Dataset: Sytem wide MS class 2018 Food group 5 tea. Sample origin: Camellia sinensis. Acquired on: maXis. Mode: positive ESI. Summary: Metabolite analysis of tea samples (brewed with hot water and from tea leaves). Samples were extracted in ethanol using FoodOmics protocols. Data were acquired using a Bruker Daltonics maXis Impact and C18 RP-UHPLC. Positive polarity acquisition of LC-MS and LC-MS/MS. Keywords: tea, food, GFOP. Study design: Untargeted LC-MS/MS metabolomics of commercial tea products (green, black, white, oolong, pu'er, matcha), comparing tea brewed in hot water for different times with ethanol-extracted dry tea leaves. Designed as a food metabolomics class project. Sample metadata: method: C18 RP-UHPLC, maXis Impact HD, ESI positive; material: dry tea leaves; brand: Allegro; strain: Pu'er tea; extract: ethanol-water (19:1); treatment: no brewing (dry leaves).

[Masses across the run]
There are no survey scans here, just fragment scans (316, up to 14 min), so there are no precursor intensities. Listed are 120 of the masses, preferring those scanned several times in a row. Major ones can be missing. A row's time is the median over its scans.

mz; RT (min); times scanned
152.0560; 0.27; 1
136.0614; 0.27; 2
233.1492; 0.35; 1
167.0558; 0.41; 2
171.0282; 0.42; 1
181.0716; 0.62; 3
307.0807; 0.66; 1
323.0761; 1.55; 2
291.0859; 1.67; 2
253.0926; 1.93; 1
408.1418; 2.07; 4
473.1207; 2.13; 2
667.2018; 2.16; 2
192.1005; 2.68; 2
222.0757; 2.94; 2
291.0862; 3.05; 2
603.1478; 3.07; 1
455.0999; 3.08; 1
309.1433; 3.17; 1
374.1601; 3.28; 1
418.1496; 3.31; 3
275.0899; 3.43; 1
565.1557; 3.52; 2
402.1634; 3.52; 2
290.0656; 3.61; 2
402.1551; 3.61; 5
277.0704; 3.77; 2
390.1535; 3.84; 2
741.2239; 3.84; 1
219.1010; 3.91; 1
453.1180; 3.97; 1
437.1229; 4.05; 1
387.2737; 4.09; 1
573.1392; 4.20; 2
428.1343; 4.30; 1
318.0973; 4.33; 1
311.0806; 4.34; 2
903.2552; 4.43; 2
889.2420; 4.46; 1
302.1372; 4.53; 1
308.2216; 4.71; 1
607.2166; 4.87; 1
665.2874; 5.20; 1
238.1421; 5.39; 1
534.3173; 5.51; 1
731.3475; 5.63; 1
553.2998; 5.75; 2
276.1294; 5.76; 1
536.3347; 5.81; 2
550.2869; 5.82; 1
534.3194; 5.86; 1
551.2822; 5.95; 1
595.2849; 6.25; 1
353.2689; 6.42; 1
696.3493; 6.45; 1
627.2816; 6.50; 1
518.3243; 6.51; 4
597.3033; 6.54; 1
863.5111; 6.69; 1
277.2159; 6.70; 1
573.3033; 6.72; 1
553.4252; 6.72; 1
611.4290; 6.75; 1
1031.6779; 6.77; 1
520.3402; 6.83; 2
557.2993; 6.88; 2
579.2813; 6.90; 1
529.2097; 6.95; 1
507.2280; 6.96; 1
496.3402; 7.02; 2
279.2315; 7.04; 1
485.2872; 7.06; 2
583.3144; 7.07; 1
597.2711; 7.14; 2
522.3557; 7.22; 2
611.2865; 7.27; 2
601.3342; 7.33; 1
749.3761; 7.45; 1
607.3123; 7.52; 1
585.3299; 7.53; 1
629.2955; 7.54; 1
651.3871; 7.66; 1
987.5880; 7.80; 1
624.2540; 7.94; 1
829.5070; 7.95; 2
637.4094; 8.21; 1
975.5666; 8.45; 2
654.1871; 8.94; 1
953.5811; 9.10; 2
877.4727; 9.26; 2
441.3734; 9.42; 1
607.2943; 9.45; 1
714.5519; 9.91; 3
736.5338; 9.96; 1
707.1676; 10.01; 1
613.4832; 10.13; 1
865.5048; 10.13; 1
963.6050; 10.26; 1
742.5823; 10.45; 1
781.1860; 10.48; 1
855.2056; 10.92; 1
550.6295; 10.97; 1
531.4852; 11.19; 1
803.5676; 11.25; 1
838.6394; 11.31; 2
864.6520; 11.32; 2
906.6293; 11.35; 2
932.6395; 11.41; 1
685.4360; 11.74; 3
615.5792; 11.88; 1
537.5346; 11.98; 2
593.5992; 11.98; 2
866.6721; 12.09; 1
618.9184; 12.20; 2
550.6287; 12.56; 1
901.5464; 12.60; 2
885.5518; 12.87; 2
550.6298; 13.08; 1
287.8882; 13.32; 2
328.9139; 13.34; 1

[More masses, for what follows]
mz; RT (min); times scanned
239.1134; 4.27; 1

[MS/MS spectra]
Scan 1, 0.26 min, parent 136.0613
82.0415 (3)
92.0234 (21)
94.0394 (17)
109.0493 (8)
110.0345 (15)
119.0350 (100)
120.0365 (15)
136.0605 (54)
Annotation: C5H5N5, seen as [M+H]+. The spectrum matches Adenine, Nc1ncnc2[nH]cnc12 (MSI level 2). Compound class: Organoheterocyclic compounds > Imidazopyrimidines.
Peaks: m/z 136.0605 precursor; m/z 119.0350 C5H3N4+; m/z 94.0394 C4H4N3+; m/z 92.0234 C4H2N3+

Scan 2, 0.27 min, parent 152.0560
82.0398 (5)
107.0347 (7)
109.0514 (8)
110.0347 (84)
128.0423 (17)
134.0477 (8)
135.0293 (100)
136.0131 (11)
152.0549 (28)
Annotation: Level 2: guanine | C5H5N5O | [M+H]+ | Nc1nc(O)c2[nH]cnc2n1. (Organoheterocyclic compounds > Imidazopyrimidines).
Peaks: m/z 152.0549 precursor; m/z 135.0293 C5H3N4O+; m/z 110.0347 C4H4N3O+; m/z 109.0514 C4H5N4+

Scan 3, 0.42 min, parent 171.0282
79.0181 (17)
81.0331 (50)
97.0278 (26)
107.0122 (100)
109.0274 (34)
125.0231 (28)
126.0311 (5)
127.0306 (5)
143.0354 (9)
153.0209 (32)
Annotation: C7H6O5, [M+H]+: Gallic acid or an isomer (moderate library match). O=C(O)c1cc(O)c(O)c(O)c1. Belongs to Benzenoids > Benzene and substituted derivatives.
Peaks: m/z 125.0231 C6H5O3+; m/z 109.0274 C6H5O2+; m/z 97.0278 C5H5O2+; m/z 81.0331 C5H5O+; m/z 79.0181 C5H3O+

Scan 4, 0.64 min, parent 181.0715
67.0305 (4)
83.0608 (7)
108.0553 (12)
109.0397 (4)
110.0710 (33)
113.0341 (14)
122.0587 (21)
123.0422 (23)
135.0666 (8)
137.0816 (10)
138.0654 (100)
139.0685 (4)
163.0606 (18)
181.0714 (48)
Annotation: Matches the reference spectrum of Theobromine. Formula C7H8N4O2, ion [M+H]+, structure Cn1cnc2c1c(=O)[nH]c(=O)n2C. Belongs to Organoheterocyclic compounds > Imidazopyrimidines.
Peaks: m/z 181.0714 precursor; m/z 163.0606 C7H7N4O+; m/z 138.0654 C6H8N3O+; m/z 137.0816 C6H9N4+; m/z 135.0666 C6H7N4+; m/z 123.0422 C5H5N3O+•; m/z 113.0341 C4H5N2O2+; m/z 110.0710 C5H8N3+; m/z 109.0397 C5H5N2O+; m/z 108.0553 C5H6N3+; m/z 83.0608 C4H7N2+

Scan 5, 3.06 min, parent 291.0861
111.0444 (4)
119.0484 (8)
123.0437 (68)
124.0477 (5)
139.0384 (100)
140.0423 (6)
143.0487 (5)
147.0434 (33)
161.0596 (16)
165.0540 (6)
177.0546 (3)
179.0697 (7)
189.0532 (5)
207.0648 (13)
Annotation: [M+H]+, C15H14O6, Oc1cc(O)c2c(c1)OC(c1ccc(O)c(O)c1)C(O)C2, epicatechin [level 2] Could also be 3`,4,4`,5,7-Pentahydroxyflavan (Oc1cc(O)c2c(c1)OC(c1ccc(O)c(O)c1)CC2O). Belongs to Flavonoids.
Peaks: m/z 207.0648 C11H11O4+; m/z 189.0532 C11H9O3+; m/z 179.0697 C10H11O3+; m/z 177.0546 C10H9O3+; m/z 165.0540 C9H9O3+; m/z 161.0596 C10H9O2+; m/z 147.0434 C9H7O2+; m/z 143.0487 C10H7O+; m/z 139.0384 C7H7O3+; m/z 123.0437 C7H7O2+; m/z 119.0484 C8H7O+; m/z 111.0444 C6H7O2+

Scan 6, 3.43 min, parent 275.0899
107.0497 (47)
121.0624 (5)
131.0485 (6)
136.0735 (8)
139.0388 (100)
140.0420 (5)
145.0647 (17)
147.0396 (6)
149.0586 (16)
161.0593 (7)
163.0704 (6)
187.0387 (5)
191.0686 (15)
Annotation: Formula C15H14O5, ion [M+H]+. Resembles Afzelechin (Oc1ccc(C2Oc3cc(O)cc(O)c3CC2O)cc1) but not peak for peak; possibly an isomer. (Phenylpropanoids and polyketides / Flavonoids).
Peaks: m/z 191.0686 C11H11O3+; m/z 161.0593 C10H9O2+; m/z 149.0586 C9H9O2+; m/z 145.0647 C10H9O+; m/z 139.0388 C7H7O3+; m/z 107.0497 C7H7O+

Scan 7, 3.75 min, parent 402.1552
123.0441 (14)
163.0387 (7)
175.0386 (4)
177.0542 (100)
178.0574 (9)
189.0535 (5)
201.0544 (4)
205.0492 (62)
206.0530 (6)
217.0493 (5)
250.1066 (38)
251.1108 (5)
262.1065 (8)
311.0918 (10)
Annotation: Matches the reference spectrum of Puerins I-IV. Formula C21H23NO7, ion [M+H]+, structure O1c2c(c(O)cc(O)c2C2CCC(=O)N2CC)CC(O)C1c1ccc(O)c(O)c1. Belongs to Flavonoids.
Peaks: m/z 311.0918 C18H15O5+; m/z 262.1065 C14H16NO4+; m/z 250.1066 C13H16NO4+; m/z 205.0492 C11H9O4+; m/z 189.0535 C11H9O3+; m/z 177.0542 C10H9O3+; m/z 175.0386 C10H7O3+; m/z 163.0387 C9H7O3+; m/z 123.0441 C7H7O2+

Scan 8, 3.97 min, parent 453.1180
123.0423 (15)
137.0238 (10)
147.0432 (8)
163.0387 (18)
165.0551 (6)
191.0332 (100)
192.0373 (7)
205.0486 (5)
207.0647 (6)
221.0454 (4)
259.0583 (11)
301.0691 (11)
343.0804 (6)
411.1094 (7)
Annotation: [M+H]+ of C24H20O9; best candidate, uncertain: Cinchonain-Ib, O=C1CC(c2ccc(O)c(O)c2)c2c(cc(O)c3c2OC(c2ccc(O)c(O)c2)C(O)C3)O1. Estimated probability 0.67. Likely class: Flavonoids.
Ranked candidates for C24H20O9 [M+H]+: 67% Cinchonain-Ib, O=C1CC(c2ccc(O)c(O)c2)c2c(cc(O)c3c2OC(c2ccc(O)c(O)c2)C(O)C3)O1; 5% cinchonain Id, O=C1CC(c2ccc(O)c(O)c2)c2c(O)cc3c(c2O1)CC(O)C(c1ccc(O)c(O)c1)O3; 4% O=C1CC(c2ccc(O)c(O)c2)c2c(cc3c(c2O)CC(O)C(c2ccc(O)c(O)c2)O3)O1; 24% something else
Peaks: m/z 343.0804 C18H15O7+; m/z 301.0691 C16H13O6+; m/z 259.0583 C14H11O5+; m/z 221.0454 C11H9O5+; m/z 207.0647 C11H11O4+; m/z 205.0486 C11H9O4+; m/z 191.0332 C10H7O4+; m/z 165.0551 C9H9O3+; m/z 163.0387 C9H7O3+; m/z 147.0432 C9H7O2+; m/z 137.0238 C7H5O3+

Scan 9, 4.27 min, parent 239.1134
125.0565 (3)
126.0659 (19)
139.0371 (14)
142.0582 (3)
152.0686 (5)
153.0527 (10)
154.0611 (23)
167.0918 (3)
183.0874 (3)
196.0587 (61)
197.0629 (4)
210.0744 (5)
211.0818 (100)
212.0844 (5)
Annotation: [M+H]+ of C10H14N4O3; best candidate, uncertain: 8-Ethoxycaffeine, CCOc1nc2c(c(=O)n(C)c(=O)n2C)n1C. Estimated probability 0.69. Likely class: Imidazopyrimidines.
Ranked candidates for C10H14N4O3 [M+H]+: 69% 8-Ethoxycaffeine, CCOc1nc2c(c(=O)n(C)c(=O)n2C)n1C; 31% something else
Peaks: m/z 211.0818 C8H11N4O3+; m/z 196.0587 C7H8N4O3+•; m/z 154.0611 C6H8N3O2+; m/z 139.0371 C5H5N3O2+•; m/z 126.0659 C5H8N3O+

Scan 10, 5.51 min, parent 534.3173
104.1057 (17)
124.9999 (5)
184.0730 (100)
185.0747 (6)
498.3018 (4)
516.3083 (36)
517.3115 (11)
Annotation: Tentatively the lipid LPC 18:3;O (C26H48NO8P, [M+H]+). Estimated probability 0.50.
Peaks: m/z 516.3083 C26H47NO7P+; m/z 184.0730 C5H15NO4P+; m/z 124.9999 C2H6O4P+; m/z 104.1057 C5H14NO+

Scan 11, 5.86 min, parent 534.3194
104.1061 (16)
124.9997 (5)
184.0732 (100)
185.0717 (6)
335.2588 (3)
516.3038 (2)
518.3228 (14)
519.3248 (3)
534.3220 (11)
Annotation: Tentatively the lipid PC 18:2 (C26H48NO8P, [M+H]+). Estimated probability 0.63.
Peaks: m/z 534.3220 precursor; m/z 184.0732 C5H15NO4P+; m/z 124.9997 C2H6O4P+; m/z 104.1061 C5H14NO+

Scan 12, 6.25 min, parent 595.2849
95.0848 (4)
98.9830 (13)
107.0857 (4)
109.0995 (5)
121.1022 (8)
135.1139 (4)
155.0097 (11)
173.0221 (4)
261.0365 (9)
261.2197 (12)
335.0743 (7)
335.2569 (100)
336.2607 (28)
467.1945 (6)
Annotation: Probably LPI 18:3, C27H47O12P, as [M+H]+. Estimated probability 0.76.
Peaks: m/z 335.2569 C21H35O3+; m/z 335.0743 C9H20O11P+; m/z 261.2197 C18H29O+; m/z 261.0365 C6H14O9P+; m/z 155.0097 C3H8O5P+; m/z 98.9830 H4O4P+

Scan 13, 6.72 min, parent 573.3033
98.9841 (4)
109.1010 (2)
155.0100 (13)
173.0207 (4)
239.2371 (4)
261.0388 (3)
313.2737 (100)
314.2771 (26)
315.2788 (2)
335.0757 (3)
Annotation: Probably LPI 16:0, C25H49O12P, as [M+H]+. Estimated probability 0.90.
Peaks: m/z 313.2737 C19H37O3+; m/z 155.0100 C3H8O5P+

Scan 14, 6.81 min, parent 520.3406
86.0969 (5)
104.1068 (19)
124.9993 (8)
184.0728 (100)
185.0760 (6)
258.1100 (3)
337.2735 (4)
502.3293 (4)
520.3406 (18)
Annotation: Fragments are those of a lysophosphatidylcholine. Mass fits LPC 18:2, C26H50NO7P, as [M+H]+.
Peaks: m/z 520.3406 precursor; m/z 184.0728 C5H15NO4P+; m/z 124.9993 C2H6O4P+; m/z 104.1068 C5H14NO+; m/z 86.0969 C5H12N+

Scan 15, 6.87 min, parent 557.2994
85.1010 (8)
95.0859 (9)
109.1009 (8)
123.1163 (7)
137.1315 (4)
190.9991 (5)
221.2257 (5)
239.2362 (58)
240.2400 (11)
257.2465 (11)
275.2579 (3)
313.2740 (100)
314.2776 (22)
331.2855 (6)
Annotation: Tentatively the lipid SQMG 16:0 (C25H48O11S, [M+H]+). Estimated probability 0.66.
Peaks: m/z 331.2855 C19H39O4+; m/z 313.2740 C19H37O3+; m/z 257.2465 C16H33O2+; m/z 239.2362 C16H31O+; m/z 221.2257 C16H29+; m/z 137.1315 C10H17+; m/z 123.1163 C9H15+; m/z 109.1009 C8H13+; m/z 95.0859 C7H11+; m/z 85.1010 C6H13+

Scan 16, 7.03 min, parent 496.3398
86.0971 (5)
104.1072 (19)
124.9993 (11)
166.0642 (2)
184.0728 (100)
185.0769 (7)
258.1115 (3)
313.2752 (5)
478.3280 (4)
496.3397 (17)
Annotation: LPC 16:0, C24H50NO7P, [M+H]+; lysophosphatidylcholine by its class-specific fragments.
Peaks: m/z 496.3397 precursor; m/z 478.3280 C24H49NO6P+; m/z 184.0728 C5H15NO4P+; m/z 124.9993 C2H6O4P+; m/z 104.1072 C5H14NO+; m/z 86.0971 C5H12N+

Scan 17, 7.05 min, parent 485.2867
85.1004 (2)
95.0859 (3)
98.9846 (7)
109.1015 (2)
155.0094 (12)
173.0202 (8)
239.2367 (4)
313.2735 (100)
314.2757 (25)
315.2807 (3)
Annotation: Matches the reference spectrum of LPG 16:0: C22H45O9P, ion [M+H]+. Belongs to lysophosphatidylglycerol.
Peaks: m/z 313.2735 C19H37O3+; m/z 239.2367 C16H31O+; m/z 173.0202 C3H10O6P+; m/z 155.0094 C3H8O5P+; m/z 109.1015 C8H13+

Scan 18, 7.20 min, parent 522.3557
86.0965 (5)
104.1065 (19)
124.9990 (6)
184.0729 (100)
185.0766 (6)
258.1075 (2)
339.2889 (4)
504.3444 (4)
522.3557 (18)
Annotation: Lipid: LPC 18:1 (C26H52NO7P, [M+H]+).
Peaks: m/z 522.3557 precursor; m/z 184.0729 C5H15NO4P+; m/z 124.9990 C2H6O4P+; m/z 104.1065 C5H14NO+; m/z 86.0965 C5H12N+

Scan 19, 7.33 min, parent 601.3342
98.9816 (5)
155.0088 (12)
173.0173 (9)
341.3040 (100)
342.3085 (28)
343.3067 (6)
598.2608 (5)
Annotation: Tentatively the lipid LPI 18:0 (C27H53O12P, [M+H]+). The call may need more than this one scan. Estimated probability 0.55.
Peaks: m/z 341.3040 C21H41O3+

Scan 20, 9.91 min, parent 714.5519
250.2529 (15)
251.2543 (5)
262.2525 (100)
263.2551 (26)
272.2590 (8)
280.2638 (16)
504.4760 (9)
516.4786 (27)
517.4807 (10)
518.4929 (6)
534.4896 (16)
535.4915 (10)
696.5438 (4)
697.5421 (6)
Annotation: Tentatively the lipid HexCer 34:2;O3 (C40H75NO9, [M+H]+). Estimated probability 0.53.
Peaks: m/z 696.5438 C40H74NO8+; m/z 534.4896 C34H64NO3+; m/z 518.4929 C34H64NO2+; m/z 516.4786 C34H62NO2+; m/z 504.4760 C33H62NO2+; m/z 280.2638 C18H34NO+; m/z 272.2590 C16H34NO2+; m/z 262.2525 C18H32N+; m/z 250.2529 C17H32N+

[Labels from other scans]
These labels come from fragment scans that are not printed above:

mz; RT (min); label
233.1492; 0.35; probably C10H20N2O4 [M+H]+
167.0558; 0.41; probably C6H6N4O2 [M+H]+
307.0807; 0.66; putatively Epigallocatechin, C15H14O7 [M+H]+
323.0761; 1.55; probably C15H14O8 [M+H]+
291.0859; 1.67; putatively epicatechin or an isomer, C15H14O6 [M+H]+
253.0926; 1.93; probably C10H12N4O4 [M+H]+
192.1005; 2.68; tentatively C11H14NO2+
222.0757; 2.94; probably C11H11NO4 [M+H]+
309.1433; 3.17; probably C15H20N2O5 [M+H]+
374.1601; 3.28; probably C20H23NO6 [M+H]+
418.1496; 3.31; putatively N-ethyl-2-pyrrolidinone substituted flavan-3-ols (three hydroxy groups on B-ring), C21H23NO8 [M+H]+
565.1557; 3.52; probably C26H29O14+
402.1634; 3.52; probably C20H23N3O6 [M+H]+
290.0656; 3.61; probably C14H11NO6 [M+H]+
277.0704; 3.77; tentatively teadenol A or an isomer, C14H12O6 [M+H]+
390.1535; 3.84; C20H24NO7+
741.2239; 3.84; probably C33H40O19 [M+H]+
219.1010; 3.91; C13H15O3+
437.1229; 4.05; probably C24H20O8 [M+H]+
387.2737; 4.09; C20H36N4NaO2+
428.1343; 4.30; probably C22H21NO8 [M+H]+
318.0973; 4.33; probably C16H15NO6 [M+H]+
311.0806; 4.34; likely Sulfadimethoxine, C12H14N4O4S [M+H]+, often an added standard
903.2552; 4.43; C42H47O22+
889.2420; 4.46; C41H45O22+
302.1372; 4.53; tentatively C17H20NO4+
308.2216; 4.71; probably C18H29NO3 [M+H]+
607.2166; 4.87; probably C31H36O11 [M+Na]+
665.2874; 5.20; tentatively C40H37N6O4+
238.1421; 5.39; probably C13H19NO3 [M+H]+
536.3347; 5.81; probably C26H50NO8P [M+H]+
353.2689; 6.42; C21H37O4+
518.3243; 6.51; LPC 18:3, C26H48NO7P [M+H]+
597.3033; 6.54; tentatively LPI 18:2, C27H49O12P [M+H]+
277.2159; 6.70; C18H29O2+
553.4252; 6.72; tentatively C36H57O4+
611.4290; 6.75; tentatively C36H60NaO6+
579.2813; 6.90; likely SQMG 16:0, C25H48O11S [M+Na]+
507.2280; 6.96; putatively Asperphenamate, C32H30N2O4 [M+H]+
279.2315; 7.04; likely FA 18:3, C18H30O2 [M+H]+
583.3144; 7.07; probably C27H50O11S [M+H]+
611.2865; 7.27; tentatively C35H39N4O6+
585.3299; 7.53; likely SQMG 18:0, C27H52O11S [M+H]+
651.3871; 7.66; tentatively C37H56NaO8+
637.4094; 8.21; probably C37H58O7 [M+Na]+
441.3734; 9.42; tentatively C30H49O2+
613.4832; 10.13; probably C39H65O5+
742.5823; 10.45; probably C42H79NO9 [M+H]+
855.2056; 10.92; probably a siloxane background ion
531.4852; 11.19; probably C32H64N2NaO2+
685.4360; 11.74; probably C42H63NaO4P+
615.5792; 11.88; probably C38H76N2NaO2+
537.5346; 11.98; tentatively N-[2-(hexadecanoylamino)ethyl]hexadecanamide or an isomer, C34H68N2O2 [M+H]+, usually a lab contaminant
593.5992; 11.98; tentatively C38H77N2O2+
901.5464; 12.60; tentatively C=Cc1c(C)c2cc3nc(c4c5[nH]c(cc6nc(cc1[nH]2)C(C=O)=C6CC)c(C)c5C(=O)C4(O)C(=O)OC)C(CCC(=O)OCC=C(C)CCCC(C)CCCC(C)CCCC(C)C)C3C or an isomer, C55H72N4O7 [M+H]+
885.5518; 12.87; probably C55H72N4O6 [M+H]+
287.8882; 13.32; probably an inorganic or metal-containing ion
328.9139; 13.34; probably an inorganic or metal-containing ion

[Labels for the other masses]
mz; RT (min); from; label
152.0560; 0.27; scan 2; putatively guanine, C5H5N5O [M+H]+
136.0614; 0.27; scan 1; putatively Adenine, C5H5N5 [M+H]+
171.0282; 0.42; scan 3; tentatively Gallic acid or an isomer, C7H6O5 [M+H]+
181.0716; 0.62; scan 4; putatively Theobromine, C7H8N4O2 [M+H]+
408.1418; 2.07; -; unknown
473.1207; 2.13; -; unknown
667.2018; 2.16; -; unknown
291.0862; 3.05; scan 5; putatively epicatechin or an isomer, C15H14O6 [M+H]+
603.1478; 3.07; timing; probably [2M+Na]+ of the molecule that gives 291.0862 (putatively epicatechin or an isomer)
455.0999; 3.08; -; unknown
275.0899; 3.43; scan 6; tentatively Afzelechin or an isomer, C15H14O5 [M+H]+
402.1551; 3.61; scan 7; putatively Puerins I-IV, C21H23NO7 [M+H]+
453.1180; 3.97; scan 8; tentatively Cinchonain-Ib, C24H20O9 [M+H]+
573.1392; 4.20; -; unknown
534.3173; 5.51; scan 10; tentatively LPC 18:3;O, C26H48NO8P [M+H]+
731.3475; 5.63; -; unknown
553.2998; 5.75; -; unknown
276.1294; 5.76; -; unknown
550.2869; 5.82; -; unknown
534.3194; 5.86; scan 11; tentatively PC 18:2, C26H48NO8P [M+H]+
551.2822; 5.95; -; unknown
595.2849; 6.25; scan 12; likely LPI 18:3, C27H47O12P [M+H]+
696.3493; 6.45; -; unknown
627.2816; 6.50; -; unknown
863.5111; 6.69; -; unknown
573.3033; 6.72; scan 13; likely LPI 16:0, C25H49O12P [M+H]+
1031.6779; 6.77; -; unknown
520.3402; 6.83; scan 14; LPC 18:2, C26H50NO7P [M+H]+
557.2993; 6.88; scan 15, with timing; probably [M+H]+ of the molecule that gives 579.2813 (likely SQMG 16:0)
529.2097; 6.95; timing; probably [M+Na]+ of the molecule that gives 507.2280 (putatively Asperphenamate)
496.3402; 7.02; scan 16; LPC 16:0, C24H50NO7P [M+H]+
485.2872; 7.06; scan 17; putatively LPG 16:0, C22H45O9P [M+H]+
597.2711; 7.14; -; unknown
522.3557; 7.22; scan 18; LPC 18:1, C26H52NO7P [M+H]+
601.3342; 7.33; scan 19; tentatively LPI 18:0, C27H53O12P [M+H]+
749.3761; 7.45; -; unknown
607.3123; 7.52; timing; probably [M+Na]+ of the molecule that gives 585.3299 (likely SQMG 18:0)
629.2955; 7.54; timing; probably [M+2Na-H]+ of the molecule that gives 585.3299 (likely SQMG 18:0)
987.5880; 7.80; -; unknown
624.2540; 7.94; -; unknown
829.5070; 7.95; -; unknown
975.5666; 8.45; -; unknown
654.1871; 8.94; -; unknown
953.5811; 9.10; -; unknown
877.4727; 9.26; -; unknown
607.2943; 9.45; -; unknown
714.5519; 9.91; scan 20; tentatively HexCer 34:2;O3, C40H75NO9 [M+H]+
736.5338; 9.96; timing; probably [M+Na]+ of the molecule that gives 714.5519 (tentatively HexCer 34:2;O3)
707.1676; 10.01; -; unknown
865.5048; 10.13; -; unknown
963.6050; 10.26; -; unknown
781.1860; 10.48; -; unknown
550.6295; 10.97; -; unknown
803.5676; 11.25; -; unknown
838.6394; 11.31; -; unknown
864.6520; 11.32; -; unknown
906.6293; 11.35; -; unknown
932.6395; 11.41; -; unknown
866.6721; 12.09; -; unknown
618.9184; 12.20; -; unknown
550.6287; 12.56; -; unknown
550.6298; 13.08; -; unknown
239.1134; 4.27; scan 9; tentatively 8-Ethoxycaffeine, C10H14N4O3 [M+H]+

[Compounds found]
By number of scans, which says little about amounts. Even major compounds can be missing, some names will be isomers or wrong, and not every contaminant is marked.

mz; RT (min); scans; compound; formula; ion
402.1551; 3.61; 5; putatively Puerins I-IV; C21H23NO7; [M+H]+
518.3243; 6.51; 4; LPC 18:3; C26H48NO7P; [M+H]+
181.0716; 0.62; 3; putatively Theobromine; C7H8N4O2; [M+H]+
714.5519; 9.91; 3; tentatively HexCer 34:2;O3; C40H75NO9; [M+H]+
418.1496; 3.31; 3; putatively N-ethyl-2-pyrrolidinone substituted flavan-3-ols (three hydroxy groups on B-ring); C21H23NO8; [M+H]+
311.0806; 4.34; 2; likely Sulfadimethoxine, often an added standard; C12H14N4O4S; [M+H]+
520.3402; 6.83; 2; LPC 18:2; C26H50NO7P; [M+H]+
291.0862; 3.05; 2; putatively epicatechin or an isomer; C15H14O6; [M+H]+
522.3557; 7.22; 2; LPC 18:1; C26H52NO7P; [M+H]+
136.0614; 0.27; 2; putatively Adenine; C5H5N5; [M+H]+
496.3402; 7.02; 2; LPC 16:0; C24H50NO7P; [M+H]+
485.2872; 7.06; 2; putatively LPG 16:0; C22H45O9P; [M+H]+
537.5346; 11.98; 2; tentatively N-[2-(hexadecanoylamino)ethyl]hexadecanamide or an isomer, usually a lab contaminant; C34H68N2O2; [M+H]+
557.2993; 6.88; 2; likely SQMG 16:0; C25H48O11S; probably [M+H]+
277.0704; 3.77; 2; tentatively teadenol A or an isomer; C14H12O6; [M+H]+
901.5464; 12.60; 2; tentatively C=Cc1c(C)c2cc3nc(c4c5[nH]c(cc6nc(cc1[nH]2)C(C=O)=C6CC)c(C)c5C(=O)C4(O)C(=O)OC)C(CCC(=O)OCC=C(C)CCCC(C)CCCC(C)CCCC(C)C)C3C or an isomer; C55H72N4O7; [M+H]+
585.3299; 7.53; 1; likely SQMG 18:0; C27H52O11S; [M+H]+
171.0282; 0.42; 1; tentatively Gallic acid or an isomer; C7H6O5; [M+H]+
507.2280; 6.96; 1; putatively Asperphenamate; C32H30N2O4; [M+H]+
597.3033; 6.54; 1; tentatively LPI 18:2; C27H49O12P; [M+H]+
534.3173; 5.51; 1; tentatively LPC 18:3;O; C26H48NO8P; [M+H]+
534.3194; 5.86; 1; tentatively PC 18:2; C26H48NO8P; [M+H]+
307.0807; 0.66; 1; putatively Epigallocatechin; C15H14O7; [M+H]+
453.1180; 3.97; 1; tentatively Cinchonain-Ib; C24H20O9; [M+H]+
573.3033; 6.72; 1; likely LPI 16:0; C25H49O12P; [M+H]+
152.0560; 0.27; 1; putatively guanine; C5H5N5O; [M+H]+
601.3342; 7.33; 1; tentatively LPI 18:0; C27H53O12P; [M+H]+
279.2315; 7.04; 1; likely FA 18:3; C18H30O2; [M+H]+
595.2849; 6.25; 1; likely LPI 18:3; C27H47O12P; [M+H]+
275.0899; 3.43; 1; tentatively Afzelechin or an isomer; C15H14O5; [M+H]+
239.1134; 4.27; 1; tentatively 8-Ethoxycaffeine; C10H14N4O3; [M+H]+